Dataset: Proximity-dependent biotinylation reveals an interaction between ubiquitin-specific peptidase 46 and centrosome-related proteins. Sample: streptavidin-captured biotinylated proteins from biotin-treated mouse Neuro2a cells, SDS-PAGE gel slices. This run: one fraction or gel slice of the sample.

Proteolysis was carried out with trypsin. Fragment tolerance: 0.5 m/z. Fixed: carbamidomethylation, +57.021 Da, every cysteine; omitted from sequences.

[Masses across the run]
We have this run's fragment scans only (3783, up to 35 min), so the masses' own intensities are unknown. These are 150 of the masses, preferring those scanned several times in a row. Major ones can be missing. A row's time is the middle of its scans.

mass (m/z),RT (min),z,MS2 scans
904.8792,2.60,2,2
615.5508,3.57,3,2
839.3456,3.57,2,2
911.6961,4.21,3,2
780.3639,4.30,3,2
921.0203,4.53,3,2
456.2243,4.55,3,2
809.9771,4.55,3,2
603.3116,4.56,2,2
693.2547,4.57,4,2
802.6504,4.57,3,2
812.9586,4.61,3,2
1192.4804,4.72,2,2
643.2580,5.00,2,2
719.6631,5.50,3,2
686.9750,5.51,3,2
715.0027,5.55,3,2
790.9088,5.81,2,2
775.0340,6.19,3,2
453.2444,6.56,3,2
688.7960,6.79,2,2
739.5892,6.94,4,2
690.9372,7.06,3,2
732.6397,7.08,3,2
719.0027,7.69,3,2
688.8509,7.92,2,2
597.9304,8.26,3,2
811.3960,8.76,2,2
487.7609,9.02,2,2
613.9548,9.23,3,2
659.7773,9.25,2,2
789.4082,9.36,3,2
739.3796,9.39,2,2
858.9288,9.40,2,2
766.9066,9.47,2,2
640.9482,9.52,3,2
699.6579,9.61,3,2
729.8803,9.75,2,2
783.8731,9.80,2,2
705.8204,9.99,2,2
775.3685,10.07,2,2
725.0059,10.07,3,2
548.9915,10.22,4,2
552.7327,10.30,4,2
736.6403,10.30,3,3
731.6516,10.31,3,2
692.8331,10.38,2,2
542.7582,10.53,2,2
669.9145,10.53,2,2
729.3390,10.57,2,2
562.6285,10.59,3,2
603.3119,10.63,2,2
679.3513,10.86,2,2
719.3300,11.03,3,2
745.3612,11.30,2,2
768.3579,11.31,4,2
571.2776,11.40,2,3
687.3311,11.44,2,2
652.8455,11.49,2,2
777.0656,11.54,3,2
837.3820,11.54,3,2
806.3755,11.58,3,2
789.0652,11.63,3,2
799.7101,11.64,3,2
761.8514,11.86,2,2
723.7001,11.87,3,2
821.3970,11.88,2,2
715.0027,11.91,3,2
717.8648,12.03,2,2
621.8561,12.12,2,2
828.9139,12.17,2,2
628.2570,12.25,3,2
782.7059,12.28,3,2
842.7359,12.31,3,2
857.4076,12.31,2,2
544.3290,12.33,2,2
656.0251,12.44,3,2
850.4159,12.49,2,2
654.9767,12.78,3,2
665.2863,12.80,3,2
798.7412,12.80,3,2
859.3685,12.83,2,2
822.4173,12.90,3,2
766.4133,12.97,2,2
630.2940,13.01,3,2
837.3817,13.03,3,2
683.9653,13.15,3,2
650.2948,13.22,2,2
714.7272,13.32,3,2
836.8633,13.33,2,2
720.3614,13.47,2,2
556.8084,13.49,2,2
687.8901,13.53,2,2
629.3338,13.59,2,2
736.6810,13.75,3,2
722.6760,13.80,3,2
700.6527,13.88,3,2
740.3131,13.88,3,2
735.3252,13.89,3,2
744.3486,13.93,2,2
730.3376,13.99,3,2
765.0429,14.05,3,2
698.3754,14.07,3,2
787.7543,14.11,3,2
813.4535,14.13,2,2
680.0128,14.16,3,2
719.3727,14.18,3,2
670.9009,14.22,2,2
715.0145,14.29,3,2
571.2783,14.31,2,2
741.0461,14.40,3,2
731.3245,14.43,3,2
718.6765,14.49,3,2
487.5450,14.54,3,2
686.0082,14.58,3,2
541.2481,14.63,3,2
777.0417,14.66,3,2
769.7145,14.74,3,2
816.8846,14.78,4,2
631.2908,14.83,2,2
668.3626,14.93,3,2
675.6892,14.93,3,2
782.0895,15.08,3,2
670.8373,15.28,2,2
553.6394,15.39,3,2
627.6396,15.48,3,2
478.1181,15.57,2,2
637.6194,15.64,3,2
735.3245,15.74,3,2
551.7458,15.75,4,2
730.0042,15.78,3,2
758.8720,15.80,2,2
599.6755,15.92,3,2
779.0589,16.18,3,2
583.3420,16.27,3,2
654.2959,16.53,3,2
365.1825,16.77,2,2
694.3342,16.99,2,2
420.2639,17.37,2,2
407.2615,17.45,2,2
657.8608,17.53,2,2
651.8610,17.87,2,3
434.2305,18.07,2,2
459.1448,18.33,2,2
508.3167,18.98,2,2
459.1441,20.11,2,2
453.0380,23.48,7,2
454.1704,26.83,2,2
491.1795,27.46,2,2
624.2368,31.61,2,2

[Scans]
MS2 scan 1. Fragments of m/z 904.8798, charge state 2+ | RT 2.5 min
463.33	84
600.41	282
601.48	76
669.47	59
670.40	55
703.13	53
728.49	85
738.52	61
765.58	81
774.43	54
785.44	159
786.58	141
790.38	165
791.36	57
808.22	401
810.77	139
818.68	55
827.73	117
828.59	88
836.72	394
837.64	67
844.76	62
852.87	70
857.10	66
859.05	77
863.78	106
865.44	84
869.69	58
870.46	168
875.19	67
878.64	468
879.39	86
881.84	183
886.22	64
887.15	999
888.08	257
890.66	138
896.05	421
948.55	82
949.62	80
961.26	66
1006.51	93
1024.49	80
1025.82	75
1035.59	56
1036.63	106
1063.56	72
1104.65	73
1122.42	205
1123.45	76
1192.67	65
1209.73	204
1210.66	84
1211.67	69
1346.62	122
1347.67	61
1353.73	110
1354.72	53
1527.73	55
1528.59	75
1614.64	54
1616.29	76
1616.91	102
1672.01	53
Explained peaks: y(5) 463.33; y(6) or b(7) 600.41; b(8)-H2O 669.47; y(7) 728.49; b(9) 774.43; y(8) 785.44; y(17)²⁺ 808.22; y(18)-H2O²⁺ 827.73; y(18)²⁺ 836.72; prec-H2O²⁺ 896.05; y(9) 948.55; b(11)-H2O 1006.51; b(11) 1024.49; y(10) 1035.59; b(12)-H2O 1063.56; y(11)-H2O 1104.65; y(11) 1122.42; y(11)+i 1123.45; y(12) or b(13) 1209.73; b(14) 1346.62; b(14)+i 1347.67; y(14) 1353.73; y(14)+i 1354.72; y(16) 1527.73; y(17) 1614.64; b(18)-H2O 1616.91; y(18) 1672.01
Candidate: HGSSSGSSSSYGQHGSGSR - 0.99
Source protein: Hornerin (HRNR, Q86YZ3, Homo sapiens), a common contaminant

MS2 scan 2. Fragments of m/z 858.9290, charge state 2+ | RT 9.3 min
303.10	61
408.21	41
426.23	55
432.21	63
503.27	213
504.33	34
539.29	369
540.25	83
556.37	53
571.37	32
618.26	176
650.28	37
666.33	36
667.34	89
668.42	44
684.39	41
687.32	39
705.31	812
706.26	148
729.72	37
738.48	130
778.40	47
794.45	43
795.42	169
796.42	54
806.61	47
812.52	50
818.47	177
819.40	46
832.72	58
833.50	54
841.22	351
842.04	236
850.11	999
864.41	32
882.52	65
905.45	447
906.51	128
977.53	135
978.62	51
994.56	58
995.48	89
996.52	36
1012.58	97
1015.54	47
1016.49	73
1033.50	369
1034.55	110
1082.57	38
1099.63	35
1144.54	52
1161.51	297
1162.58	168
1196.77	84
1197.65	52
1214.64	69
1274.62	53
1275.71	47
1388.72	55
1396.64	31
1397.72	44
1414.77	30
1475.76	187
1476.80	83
Explained peaks: y(2) 303.10; b(4)-NH3 426.23; y(3) 432.21; y(4) 503.27; y(4)+i 504.33; b(5)-NH3 539.29; b(5)-NH3+i 540.25; b(5) 556.37; y(5) 618.26; b(6)-H2O 666.33; b(6)-NH3 667.34; b(6)-NH3+i 668.42; b(6) 684.39; y(6)-H2O 687.32; y(6) 705.31; y(6)+i 706.26; y(13)²⁺ 738.48; b(7)-H2O 794.45; b(7)-NH3 795.42; b(7)-NH3+i 796.42; b(7) 812.52; y(7) 818.47; y(7)+i 819.40; prec-H2O²⁺ 850.11; b(8)-NH3 882.52; y(8) 905.45; y(8)+i 906.51; b(9)-H2O 994.56; b(9)-NH3 995.48; b(9)-NH3+i 996.52; b(9) 1012.58; y(9)-H2O 1015.54; y(9)-NH3 1016.49; y(9) 1033.50; y(9)+i 1034.55; b(10)-NH3 1082.57; b(10) 1099.63; y(10)-NH3 1144.54; y(10) 1161.51; y(10)+i 1162.58; b(11) 1214.64; y(11) 1274.62; y(11)+i 1275.71; y(12) 1388.72; b(13)-H2O 1396.64; b(13)-NH3 1397.72; b(13) 1414.77; y(13) 1475.76; y(13)+i 1476.80
Candidate: QISNLQQSISDAEQR - 0.99
Source protein: Keratin, type II cytoskeletal 1 (KRT1, P04264, Homo sapiens) (or a close relative), a common contaminant

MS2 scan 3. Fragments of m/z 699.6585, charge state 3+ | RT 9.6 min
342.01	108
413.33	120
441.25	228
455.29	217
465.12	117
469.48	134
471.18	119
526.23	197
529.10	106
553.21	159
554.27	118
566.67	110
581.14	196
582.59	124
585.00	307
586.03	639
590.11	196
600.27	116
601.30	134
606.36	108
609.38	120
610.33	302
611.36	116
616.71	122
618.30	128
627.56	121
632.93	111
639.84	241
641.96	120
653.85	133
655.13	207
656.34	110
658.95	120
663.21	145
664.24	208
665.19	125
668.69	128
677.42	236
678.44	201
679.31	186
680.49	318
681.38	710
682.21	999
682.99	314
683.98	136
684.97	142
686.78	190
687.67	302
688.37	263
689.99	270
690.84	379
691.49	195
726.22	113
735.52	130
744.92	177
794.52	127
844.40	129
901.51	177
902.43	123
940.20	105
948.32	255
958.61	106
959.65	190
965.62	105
Explained peaks: y(5) 553.21; y(12)²⁺ 566.67; y(6) 610.33; y(6)+i 611.36; b(15)²⁺ 627.56; y(8) 844.40; y(9) 901.51; y(9)+i 902.43; y(10) 958.61; b(11) 965.62
Candidate: SSSKGSLGGGFSSGGFSGGSFSR - 0.85
Source protein: Keratin, type I cytoskeletal 10 (KRT10, P13645, Homo sapiens) (or a close relative), a common contaminant

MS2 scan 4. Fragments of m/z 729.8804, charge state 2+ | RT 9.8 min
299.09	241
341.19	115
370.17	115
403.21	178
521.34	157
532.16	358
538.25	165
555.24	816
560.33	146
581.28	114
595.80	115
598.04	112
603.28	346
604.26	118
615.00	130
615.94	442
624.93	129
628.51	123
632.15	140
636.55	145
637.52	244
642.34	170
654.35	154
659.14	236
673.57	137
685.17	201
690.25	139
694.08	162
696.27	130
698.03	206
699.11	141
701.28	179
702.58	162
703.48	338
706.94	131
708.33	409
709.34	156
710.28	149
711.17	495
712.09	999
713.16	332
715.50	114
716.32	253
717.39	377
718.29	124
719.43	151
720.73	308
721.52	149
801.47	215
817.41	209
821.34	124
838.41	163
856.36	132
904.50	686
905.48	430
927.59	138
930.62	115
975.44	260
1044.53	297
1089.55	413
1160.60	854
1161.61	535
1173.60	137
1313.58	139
Explained peaks: b(3) 299.09; b(4) 370.17; y(3) 403.21; y(4) 532.16; b(6)-NH3 538.25; b(6) 555.24; y(5) 603.28; y(5)+i 604.26; y(12)²⁺ 637.52; b(7) 642.34; y(6) 716.32; prec-H2O²⁺ 720.73; y(7) 817.41; b(9)-H2O 838.41; b(9) 856.36; y(8) 904.50; y(8)+i 905.48; b(10) 927.59; y(9) 975.44; y(10) 1089.55; y(11) 1160.60; y(11)+i 1161.61
Candidate: NAIANASTLAEVER - 0.99
Source protein: U2 small nuclear ribonucleoprotein A' (Snrpa1, P57784)

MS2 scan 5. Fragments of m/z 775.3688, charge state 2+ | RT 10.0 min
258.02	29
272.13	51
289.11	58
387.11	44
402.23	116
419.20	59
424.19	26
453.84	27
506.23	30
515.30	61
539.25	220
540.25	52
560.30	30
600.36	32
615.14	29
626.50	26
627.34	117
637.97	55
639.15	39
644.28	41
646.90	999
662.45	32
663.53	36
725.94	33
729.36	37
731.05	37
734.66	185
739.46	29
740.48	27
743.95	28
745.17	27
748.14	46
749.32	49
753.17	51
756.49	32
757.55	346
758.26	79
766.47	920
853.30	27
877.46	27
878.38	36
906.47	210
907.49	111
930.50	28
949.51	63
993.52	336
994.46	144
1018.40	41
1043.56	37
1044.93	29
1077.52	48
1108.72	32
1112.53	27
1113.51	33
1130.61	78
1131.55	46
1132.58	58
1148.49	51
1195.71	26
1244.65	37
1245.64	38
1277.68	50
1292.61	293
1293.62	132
Explained peaks: b(2) 258.02; y(2)-NH3 272.13; y(2) 289.11; y(3) 402.23; b(4)-H2O 424.19; y(7)²⁺ 453.84; y(4) 515.30; b(5)-H2O 539.25; b(6)-NH3 627.34; b(6) 644.28; y(11)²⁺ 646.90; y(5) 662.45; prec-H2O²⁺ 766.47; y(7) 906.47; y(7)+i 907.49; y(8) 993.52; y(8)+i 994.46; b(9)-NH3 1018.40; b(10) 1148.49; y(10) 1195.71; y(11) 1292.61; y(11)+i 1293.62
Candidate: QEPSDSPM(+15.99)FIINR - 0.99
Source protein: Desmoglein-1 (DSG1, Q02413, Homo sapiens) (or a close relative), a common contaminant

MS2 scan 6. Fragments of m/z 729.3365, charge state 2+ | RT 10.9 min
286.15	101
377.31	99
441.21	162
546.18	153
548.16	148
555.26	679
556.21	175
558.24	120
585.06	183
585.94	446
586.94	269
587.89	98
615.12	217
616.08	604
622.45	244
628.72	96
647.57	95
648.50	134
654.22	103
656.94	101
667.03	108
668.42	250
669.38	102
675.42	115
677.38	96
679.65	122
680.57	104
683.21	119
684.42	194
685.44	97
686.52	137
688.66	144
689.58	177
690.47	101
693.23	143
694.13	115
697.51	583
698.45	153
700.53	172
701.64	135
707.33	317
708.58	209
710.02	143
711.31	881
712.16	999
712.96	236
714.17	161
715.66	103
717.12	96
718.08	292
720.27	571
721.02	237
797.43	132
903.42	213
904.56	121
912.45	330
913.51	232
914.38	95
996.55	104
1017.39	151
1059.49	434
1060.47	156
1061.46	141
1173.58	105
Explained peaks: b(3) 286.15; y(3) 441.21; b(5) 546.18; y(4) 555.26; y(4)+i 556.21; y(10)²⁺ 622.45; y(5) 668.42; y(5)+i 669.38; prec-H2O²⁺ 720.27; y(6) 797.43; b(8) 903.42; b(8)+i 904.56; y(7) 912.45; y(7)+i 913.51; b(9) 1017.39; y(8) 1059.49; y(8)+i 1060.47
Candidate: VDALM(+15.99)DEINFM(+15.99)K - 0.99
Source protein: Keratin, type II cytoskeletal 5 (Krt5, Q922U2) (or a close relative), a common contaminant

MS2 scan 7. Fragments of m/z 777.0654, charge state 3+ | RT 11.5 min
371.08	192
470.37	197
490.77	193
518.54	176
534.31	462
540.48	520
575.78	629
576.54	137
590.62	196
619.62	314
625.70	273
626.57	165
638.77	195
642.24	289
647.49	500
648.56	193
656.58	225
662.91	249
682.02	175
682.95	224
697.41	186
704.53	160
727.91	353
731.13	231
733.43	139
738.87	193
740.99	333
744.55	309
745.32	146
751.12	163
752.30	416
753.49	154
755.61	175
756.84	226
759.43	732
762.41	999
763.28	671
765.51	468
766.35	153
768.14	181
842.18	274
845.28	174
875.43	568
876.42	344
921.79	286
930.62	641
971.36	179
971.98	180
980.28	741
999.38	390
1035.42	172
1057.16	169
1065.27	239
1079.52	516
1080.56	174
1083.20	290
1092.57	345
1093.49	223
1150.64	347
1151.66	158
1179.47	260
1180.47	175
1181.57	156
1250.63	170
Explained peaks: b(5) 470.37; y(5) 534.31; b(11)²⁺ 540.48; b(12)²⁺ 575.78; y(11)²⁺ 590.62; b(13)²⁺ 619.62; y(12)²⁺ 625.70; y(6) 647.49; y(6)+i 648.56; b(15)²⁺ 727.91; y(7) 762.41; b(17)²⁺ 842.18; y(8) 875.43; y(8)+i 876.42; y(18)²⁺ 930.62; y(19)²⁺ 980.28; b(20)²⁺ 999.38; y(9) 1035.42; y(21)²⁺ 1065.27; b(11) 1079.52; b(11)+i 1080.56; b(22)-H2O²⁺ 1083.20; y(10) 1092.57; y(10)+i 1093.49; b(12) 1150.64; b(12)+i 1151.66; y(11) 1179.47; y(11)+i 1180.47; y(12) 1250.63
Candidate: TVGIVGNQPNVASGCLDINSSVK - 0.99
Source protein: Propionyl-CoA carboxylase beta chain, mitochondrial (Pccb, Q99MN9)

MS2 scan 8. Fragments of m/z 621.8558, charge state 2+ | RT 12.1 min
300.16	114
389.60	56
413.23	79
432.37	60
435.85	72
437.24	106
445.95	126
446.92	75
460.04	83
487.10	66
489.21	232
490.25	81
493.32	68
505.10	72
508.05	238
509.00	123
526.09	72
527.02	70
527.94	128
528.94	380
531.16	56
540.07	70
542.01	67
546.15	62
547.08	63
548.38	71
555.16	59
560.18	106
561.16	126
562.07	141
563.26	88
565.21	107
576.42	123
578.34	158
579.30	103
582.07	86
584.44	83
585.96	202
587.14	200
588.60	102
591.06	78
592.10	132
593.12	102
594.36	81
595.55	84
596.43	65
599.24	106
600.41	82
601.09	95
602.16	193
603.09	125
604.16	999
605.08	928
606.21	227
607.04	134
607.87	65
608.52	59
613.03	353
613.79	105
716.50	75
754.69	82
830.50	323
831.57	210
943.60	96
Explained peaks: b(3) 300.16; b(4) 413.23; y(4) 432.37; y(5) 489.21; y(5)+i 490.25; y(10)²⁺ 528.94; y(6) 602.16; prec-H2O²⁺ 613.03; y(7) 716.50; y(8) 830.50; y(8)+i 831.57; y(9) 943.60
Candidate: ADLINNLGTIAK - 0.99
Source protein: Heat shock protein HSP 90-beta (Hsp90ab1, P11499) (or a close relative)

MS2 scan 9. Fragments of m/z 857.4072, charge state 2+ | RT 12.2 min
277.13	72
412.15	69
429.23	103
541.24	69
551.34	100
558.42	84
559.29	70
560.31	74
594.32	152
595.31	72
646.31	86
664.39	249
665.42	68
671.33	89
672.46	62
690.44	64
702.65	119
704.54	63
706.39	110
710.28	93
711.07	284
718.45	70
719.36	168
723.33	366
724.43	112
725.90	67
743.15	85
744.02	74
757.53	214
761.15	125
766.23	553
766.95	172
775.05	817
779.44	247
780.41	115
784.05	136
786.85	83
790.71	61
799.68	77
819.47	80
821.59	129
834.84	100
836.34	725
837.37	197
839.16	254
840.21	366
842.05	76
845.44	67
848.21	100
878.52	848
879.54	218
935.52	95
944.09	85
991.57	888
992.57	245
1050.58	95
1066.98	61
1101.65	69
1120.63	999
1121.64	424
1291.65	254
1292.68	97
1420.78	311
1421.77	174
Explained peaks: y(2)-NH3 277.13; b(5) 551.34; y(5) 594.32; y(5)+i 595.31; b(6)-H2O or b(12)²⁺ 646.31; b(6) 664.39; b(6)+i 665.42; y(6)-NH3 706.39; b(13)²⁺ 711.07; y(6) 723.33; y(6)+i 724.43; b(14)²⁺ 775.05; b(7) 779.44; b(7)+i 780.41; y(7)-NH3 819.47; y(7) 836.34; y(7)+i 837.37; b(8) 878.52; b(8)+i 879.54; y(8) 935.52; b(9) 991.57; b(9)+i 992.57; y(9) 1050.58; b(10) 1120.63; b(10)+i 1121.64; b(12) 1291.65; b(12)+i 1292.68; b(13) 1420.78; b(13)+i 1421.77
Candidate: LGEHNIDVLEGNEQF - 0.99
Source protein: Trypsin (P00761, Sus scrofa), a common contaminant

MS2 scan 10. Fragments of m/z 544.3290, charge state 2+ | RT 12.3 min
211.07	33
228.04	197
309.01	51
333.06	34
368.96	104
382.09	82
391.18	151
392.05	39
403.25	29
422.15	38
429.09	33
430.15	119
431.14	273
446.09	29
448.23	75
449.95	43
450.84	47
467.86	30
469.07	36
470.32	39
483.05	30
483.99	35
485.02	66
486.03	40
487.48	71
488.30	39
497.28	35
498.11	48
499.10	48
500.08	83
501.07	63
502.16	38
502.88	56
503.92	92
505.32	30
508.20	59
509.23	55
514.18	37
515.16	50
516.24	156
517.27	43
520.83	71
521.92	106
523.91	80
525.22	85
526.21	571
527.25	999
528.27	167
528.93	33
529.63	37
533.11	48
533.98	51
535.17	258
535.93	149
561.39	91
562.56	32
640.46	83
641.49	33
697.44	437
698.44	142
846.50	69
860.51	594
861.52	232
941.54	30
Explained peaks: b(2)-NH3 211.07; b(2) 228.04; b(3) 391.18; b(3)+i 392.05; b(4)-H2O 430.15; b(4)-NH3 431.14; b(4) 448.23; y(5) 527.25; y(5)+i 528.27; prec-H2O²⁺ 535.17; b(5) 561.39; b(5)+i 562.56; y(6) 640.46; y(6)+i 641.49; y(7) 697.44; y(7)+i 698.44; y(8) 860.51; y(8)+i 861.52; b(9) 941.54
Candidate: LNYGIPAIVK - 0.99
Source protein: Junction plakoglobin (Jup, Q02257)

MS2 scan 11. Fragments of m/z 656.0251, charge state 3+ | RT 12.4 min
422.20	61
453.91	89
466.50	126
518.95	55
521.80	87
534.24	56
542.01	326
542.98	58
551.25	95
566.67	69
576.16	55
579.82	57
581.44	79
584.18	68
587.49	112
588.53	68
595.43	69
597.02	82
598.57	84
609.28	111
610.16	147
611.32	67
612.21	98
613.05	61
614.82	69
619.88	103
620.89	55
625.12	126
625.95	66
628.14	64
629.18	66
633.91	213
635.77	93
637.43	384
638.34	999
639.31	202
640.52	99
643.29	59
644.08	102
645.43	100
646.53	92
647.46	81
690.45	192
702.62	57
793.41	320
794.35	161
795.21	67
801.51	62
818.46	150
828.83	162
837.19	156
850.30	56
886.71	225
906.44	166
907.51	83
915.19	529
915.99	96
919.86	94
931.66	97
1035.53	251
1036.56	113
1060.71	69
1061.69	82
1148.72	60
Explained peaks: b(4) 422.20; b(8)²⁺ 453.91; y(8)²⁺ 466.50; b(5)-NH3 534.24; b(5) 551.25; y(10)²⁺ 587.49; b(11)²⁺ 638.34; y(6) 690.45; b(7) 793.41; b(7)+i 794.35; y(7)-NH3 801.51; y(7) 818.46; y(14)²⁺ 837.19; y(15)²⁺ 886.71; b(8) 906.44; b(8)+i 907.51; y(16)²⁺ 915.19; y(8) 931.66; b(9) 1035.53; b(9)+i 1036.56; y(9) 1060.71; b(10) 1148.72
Candidate: HGVQELEIELQSQLSKK - 0.99
Source protein: Keratin, type I cytoskeletal 9 (KRT9, P35527, Homo sapiens) (or a close relative), a common contaminant

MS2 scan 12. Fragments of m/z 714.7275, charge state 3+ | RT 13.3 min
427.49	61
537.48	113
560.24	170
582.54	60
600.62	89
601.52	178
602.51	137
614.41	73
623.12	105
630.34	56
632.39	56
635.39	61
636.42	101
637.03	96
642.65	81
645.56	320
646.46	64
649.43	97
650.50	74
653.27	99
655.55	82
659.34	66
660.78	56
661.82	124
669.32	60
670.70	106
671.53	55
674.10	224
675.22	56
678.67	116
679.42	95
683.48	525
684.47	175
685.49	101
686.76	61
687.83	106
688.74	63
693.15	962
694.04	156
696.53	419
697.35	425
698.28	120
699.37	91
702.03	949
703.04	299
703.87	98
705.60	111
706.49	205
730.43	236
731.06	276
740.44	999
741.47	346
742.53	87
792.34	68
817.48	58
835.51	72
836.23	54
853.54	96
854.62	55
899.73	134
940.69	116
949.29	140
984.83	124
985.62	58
Explained peaks: y(8)²⁺ 427.49; b(11)²⁺ 537.48; b(13)²⁺ 645.56; b(6) 649.43; y(13)²⁺ 670.70; y(6) 683.48; y(6)+i 684.47; b(14)-H2O²⁺ 693.15; b(14)²⁺ 702.03; b(15)²⁺ 730.43; y(7) 740.44; y(7)+i 741.47; y(8) 853.54; y(8)+i 854.62; b(18)²⁺ 899.73; y(9) 940.69; b(19)²⁺ 949.29; b(20)²⁺ 984.83
Candidate: GIHVEIPGAQAESLGPLQVAR - 0.99
Source protein: Electron transfer flavoprotein subunit beta (Etfb, Q9DCW4)

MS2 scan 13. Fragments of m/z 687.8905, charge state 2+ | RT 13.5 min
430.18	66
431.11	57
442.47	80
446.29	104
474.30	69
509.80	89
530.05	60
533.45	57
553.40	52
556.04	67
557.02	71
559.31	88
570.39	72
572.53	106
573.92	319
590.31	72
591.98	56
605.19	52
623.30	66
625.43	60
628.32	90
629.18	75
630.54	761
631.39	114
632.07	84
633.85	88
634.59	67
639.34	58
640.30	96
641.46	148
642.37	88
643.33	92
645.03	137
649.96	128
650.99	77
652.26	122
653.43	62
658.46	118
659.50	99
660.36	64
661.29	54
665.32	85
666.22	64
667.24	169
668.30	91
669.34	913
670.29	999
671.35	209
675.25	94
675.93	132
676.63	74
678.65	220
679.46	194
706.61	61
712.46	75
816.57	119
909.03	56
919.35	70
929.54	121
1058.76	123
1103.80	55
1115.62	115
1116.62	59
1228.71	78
Explained peaks: y(4) 446.29; b(5)-NH3 553.40; y(5) 559.31; b(5) 570.39; y(11)²⁺ 630.54; b(6) 669.34; b(7) 816.57; b(8) 929.54; y(10) 1103.80; b(10) 1115.62; b(10)+i 1116.62; b(11) 1228.71
Candidate: DRGQLVFLEGLK - 0.99
Source protein: Elongator complex protein 6 (Elp6, Q8BK75)

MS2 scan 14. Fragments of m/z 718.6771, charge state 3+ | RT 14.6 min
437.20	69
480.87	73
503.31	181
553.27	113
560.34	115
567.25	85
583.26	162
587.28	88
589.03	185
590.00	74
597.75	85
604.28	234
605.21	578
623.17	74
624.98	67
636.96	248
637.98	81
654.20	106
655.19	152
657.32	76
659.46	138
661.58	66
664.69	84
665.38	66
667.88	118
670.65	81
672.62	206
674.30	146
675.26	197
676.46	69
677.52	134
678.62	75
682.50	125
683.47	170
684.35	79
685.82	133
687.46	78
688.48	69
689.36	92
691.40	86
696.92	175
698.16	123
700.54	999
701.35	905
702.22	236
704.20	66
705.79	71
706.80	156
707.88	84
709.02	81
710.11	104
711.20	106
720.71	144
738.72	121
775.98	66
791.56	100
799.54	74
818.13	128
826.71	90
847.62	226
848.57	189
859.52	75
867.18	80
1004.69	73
Explained peaks: b(4) 437.20; y(8)²⁺ 480.87; y(4) 503.31; b(6)-H2O or y(5)-NH3 587.28; b(13)²⁺ 597.75; y(5) 604.28; b(6) 605.21; b(14)²⁺ 654.20; y(7) 847.62; y(17)²⁺ 859.52; b(20)²⁺ 1004.69
Candidate: YDSAPATDGSGTALGWTVAWK - 0.90
Source protein: Streptavidin (P22629, Streptomyces avidinii), a common contaminant

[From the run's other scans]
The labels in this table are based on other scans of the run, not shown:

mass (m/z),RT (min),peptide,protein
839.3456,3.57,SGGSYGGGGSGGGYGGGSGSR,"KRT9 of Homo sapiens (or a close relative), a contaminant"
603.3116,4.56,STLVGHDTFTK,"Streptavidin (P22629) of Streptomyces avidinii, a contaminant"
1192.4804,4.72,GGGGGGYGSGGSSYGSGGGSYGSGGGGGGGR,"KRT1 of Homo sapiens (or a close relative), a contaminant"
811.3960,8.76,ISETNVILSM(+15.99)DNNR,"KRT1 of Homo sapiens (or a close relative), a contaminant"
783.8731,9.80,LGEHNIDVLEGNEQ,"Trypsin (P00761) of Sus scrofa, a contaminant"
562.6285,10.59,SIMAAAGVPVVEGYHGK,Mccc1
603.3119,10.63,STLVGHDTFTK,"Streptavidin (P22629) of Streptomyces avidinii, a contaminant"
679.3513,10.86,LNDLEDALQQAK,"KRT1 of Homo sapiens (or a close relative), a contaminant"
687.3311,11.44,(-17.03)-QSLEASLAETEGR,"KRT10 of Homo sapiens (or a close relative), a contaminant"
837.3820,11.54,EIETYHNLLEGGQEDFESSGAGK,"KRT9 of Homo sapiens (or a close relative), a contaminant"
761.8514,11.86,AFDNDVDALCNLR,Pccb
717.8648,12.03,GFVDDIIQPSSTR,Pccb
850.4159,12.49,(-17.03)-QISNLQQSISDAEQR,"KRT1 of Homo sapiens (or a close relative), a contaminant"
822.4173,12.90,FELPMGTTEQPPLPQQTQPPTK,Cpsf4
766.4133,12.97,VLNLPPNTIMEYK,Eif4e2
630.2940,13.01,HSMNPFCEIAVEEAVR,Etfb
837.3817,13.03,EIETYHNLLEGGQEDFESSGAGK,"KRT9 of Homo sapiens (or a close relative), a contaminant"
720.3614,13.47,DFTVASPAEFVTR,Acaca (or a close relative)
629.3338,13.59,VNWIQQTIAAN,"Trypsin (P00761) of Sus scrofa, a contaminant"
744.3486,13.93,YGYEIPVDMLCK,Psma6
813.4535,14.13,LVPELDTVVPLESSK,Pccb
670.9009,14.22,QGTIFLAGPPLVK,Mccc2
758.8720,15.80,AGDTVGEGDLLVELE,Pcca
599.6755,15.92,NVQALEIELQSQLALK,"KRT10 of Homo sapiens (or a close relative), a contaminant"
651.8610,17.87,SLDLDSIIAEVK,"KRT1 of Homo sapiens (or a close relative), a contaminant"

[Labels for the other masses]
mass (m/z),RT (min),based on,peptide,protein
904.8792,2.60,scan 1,HGSSSGSSSSYGQHGSGSR,"HRNR of Homo sapiens, a contaminant"
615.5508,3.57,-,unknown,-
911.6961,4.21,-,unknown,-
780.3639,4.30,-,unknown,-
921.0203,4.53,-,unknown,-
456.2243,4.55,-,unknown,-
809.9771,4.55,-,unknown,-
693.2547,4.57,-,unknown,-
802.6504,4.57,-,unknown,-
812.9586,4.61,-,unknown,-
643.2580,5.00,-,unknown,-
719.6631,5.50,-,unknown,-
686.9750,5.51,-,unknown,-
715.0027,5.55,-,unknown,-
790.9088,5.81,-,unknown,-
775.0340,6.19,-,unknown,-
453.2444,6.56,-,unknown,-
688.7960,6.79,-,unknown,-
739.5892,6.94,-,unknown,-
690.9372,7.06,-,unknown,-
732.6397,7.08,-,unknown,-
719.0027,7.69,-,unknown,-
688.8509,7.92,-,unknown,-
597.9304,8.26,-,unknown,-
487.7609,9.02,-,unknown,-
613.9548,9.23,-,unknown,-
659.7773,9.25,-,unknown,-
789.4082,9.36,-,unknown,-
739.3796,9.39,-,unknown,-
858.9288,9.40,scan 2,QISNLQQSISDAEQR,"KRT1 of Homo sapiens (or a close relative), a contaminant"
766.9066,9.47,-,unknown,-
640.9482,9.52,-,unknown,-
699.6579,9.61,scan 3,SSSKGSLGGGFSSGGFSGGSFSR,"KRT10 of Homo sapiens (or a close relative), a contaminant"
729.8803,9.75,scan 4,NAIANASTLAEVER,Snrpa1
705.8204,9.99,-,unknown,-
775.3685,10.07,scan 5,QEPSDSPM(+15.99)FIINR,"DSG1 of Homo sapiens (or a close relative), a contaminant"
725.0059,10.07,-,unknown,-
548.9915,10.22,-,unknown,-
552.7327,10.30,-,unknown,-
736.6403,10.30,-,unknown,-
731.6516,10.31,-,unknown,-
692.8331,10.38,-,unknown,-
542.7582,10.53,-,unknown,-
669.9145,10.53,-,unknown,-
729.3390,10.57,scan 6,VDALM(+15.99)DEINFM(+15.99)K,"Krt5 (or a close relative), a contaminant"
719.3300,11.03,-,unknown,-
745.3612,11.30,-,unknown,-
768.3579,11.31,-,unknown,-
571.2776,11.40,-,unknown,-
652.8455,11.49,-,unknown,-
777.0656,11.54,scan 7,TVGIVGNQPNVASGCLDINSSVK,Pccb
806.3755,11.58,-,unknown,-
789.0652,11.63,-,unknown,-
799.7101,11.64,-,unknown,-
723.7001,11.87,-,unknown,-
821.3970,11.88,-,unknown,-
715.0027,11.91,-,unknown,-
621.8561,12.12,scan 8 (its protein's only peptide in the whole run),ADLINNLGTIAK,Hsp90ab1 (or a close relative) (rests on one peptide)
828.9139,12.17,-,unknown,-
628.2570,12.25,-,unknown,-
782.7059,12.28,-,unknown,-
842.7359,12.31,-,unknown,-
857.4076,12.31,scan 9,LGEHNIDVLEGNEQF,"Trypsin (P00761) of Sus scrofa, a contaminant"
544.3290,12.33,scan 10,LNYGIPAIVK,Jup
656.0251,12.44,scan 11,HGVQELEIELQSQLSKK,"KRT9 of Homo sapiens (or a close relative), a contaminant"
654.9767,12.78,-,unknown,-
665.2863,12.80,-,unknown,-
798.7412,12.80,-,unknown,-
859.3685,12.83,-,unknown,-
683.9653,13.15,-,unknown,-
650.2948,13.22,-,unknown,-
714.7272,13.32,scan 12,GIHVEIPGAQAESLGPLQVAR,Etfb
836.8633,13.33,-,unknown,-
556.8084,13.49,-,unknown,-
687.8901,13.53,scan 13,DRGQLVFLEGLK,Elp6
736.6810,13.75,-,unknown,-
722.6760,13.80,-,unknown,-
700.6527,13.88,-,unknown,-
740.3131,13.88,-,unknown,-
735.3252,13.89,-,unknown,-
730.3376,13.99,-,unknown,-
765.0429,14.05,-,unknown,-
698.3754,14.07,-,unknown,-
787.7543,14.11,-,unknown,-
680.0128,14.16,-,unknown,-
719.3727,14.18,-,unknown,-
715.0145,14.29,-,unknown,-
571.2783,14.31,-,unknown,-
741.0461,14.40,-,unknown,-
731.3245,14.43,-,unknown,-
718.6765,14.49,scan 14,YDSAPATDGSGTALGWTVAWK,"Streptavidin (P22629) of Streptomyces avidinii, a contaminant"
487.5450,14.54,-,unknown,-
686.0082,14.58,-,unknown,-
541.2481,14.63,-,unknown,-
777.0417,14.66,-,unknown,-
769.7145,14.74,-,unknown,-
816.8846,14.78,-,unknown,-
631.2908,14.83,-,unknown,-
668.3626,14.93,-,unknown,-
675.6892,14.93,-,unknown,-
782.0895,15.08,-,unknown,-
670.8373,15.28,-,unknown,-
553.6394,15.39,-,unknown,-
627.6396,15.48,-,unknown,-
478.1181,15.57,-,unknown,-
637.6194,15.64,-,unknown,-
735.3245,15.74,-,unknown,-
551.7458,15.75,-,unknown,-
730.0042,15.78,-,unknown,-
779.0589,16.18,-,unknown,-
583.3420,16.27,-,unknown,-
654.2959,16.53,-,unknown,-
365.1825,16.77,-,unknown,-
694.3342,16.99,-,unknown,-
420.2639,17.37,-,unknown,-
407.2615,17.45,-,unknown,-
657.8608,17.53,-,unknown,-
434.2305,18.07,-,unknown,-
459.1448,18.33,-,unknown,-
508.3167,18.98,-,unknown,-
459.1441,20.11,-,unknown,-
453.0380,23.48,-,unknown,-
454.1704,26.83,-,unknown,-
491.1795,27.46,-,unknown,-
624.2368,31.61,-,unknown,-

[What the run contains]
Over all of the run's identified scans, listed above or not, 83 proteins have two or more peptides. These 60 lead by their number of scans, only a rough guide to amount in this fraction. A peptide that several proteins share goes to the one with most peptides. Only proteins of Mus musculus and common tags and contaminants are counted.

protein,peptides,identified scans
"Keratin, type II cytoskeletal 1 (KRT1, P04264, Homo sapiens), a common contaminant",70,130
"Keratin, type I cytoskeletal 9 (KRT9, P35527, Homo sapiens), a common contaminant",56,87
"Keratin, type I cytoskeletal 10 (KRT10, P13645, Homo sapiens), a common contaminant",36,45
"Acetyl-CoA carboxylase 1 (Acaca, Q5SWU9)",23,28
"Propionyl-CoA carboxylase beta chain, mitochondrial (Pccb, Q99MN9)",20,28
"Pyruvate carboxylase, mitochondrial (Pc, Q05920)",21,27
"Trypsin (P00761, Sus scrofa), a common contaminant",10,22
"Keratin, type I cytoskeletal 17 (Krt17, Q9QWL7), a common contaminant",17,21
"Keratin, type I cytoskeletal 14 (KRT14, P02533, Homo sapiens), a common contaminant",16,21
"Keratin, type II cytoskeletal 6A (KRT6A, P02538, Homo sapiens), a common contaminant",18,20
"Hornerin (HRNR, Q86YZ3, Homo sapiens), a common contaminant",13,19
"Streptavidin (P22629, Streptomyces avidinii), a common contaminant",10,17
"Electron transfer flavoprotein subunit beta (Etfb, Q9DCW4)",13,16
"Keratin, type I cytoskeletal 16 (KRT16, P08779, Homo sapiens), a common contaminant",13,16
"Keratin, type II cytoskeletal 2 epidermal (KRT2, P35908, Homo sapiens), a common contaminant",14,15
"Keratin, type II cytoskeletal 5 (KRT5, P13647, Homo sapiens), a common contaminant",12,13
"Junction plakoglobin (Jup, Q02257)",10,13
"Small ribosomal subunit protein eS4 (Rps4x, P62702)",12,12
"HAUS augmin-like complex subunit 1 (Haus1, Q8BHX1)",11,11
"Calcyclin-binding protein (Cacybp, Q9CXW3)",10,11
"Peroxiredoxin-4 (Prdx4, O08807)",10,11
"Desmoplakin (Dsp, E9Q557)",9,10
"Methylcrotonoyl-CoA carboxylase subunit alpha, mitochondrial (Mccc1, Q99MR8)",9,9
"Keratin, type II cytoskeletal 5 (Krt5, Q922U2), a common contaminant",8,9
"High mobility group protein B2 (Hmgb2, P30681)",8,9
"Desmoglein-1 (DSG1, Q02413, Homo sapiens), a common contaminant",8,9
"14-3-3 protein gamma (Ywhag, P61982)",7,7
"Small ribosomal subunit protein eS8 (Rps8, P62242)",6,7
"ADP/ATP translocase 2 (Slc25a5, P51881)",6,7
"Methylcrotonoyl-CoA carboxylase beta chain, mitochondrial (Mccc2, Q3ULD5)",6,7
"Large ribosomal subunit protein uL1 (Rpl10a, P53026)",6,6
"Prohibitin 1 (Phb1, P67778)",6,6
"Peptidyl-prolyl cis-trans isomerase FKBP3 (Fkbp3, Q62446)",6,6
"Large ribosomal subunit protein eL13 (Rpl13, P47963)",6,6
"Heat shock cognate 71 kDa protein (Hspa8, P63017)",5,6
"Elongator complex protein 6 (Elp6, Q8BK75)",5,6
"DnaJ homolog subfamily B member 6 (Dnajb6, O54946)",4,6
"General transcription factor IIF subunit 2 (Gtf2f2, Q8R0A0)",5,5
"Vesicle-associated membrane protein-associated protein A (Vapa, Q9WV55)",5,5
"Small ribosomal subunit protein uS3 (Rps3, P62908)",4,5
"WD repeat-containing protein 48 (Wdr48, Q8BH57)",4,5
"Proteasome subunit alpha type-5 (Psma5, Q9Z2U1)",4,5
"Stomatin (Stom, P54116)",4,4
"14-3-3 protein eta (Ywhah, P68510)",3,4
"Eukaryotic translation initiation factor 4E type 2 (Eif4e2, Q8BMB3)",3,4
"Annexin A2 (Anxa2, P07356)",3,4
"U2 small nuclear ribonucleoprotein A' (Snrpa1, P57784)",3,4
"Actin, cytoplasmic 2 (Actg1, P63260) (or a close relative)",3,3
"High mobility group protein B1 (Hmgb1, P63158)",3,3
"Small ribosomal subunit protein eS25 (Rps25, P62852)",3,3
"14-3-3 protein zeta/delta (Ywhaz, P63101)",3,3
"Arginine and glutamate-rich protein 1 (Arglu1, Q3UL36)",3,3
"GTP cyclohydrolase 1 (Gch1, Q05915)",3,3
"Proteasome subunit alpha type-4 (Psma4, Q9R1P0)",3,3
"Putative RNA-binding protein Luc7-like 2 (Luc7l2, Q7TNC4)",3,3
"Proteasome subunit alpha type-6 (Psma6, Q9QUM9)",3,3
"Proteasome subunit alpha type-3 (Psma3, O70435)",3,3
"Cleavage and polyadenylation specificity factor subunit 5 (Nudt21, Q9CQF3)",3,3
"Signal recognition particle receptor subunit beta (Srprb, P47758)",3,3
"Tumor protein D54 (Tpd52l2, Q9CYZ2)",3,3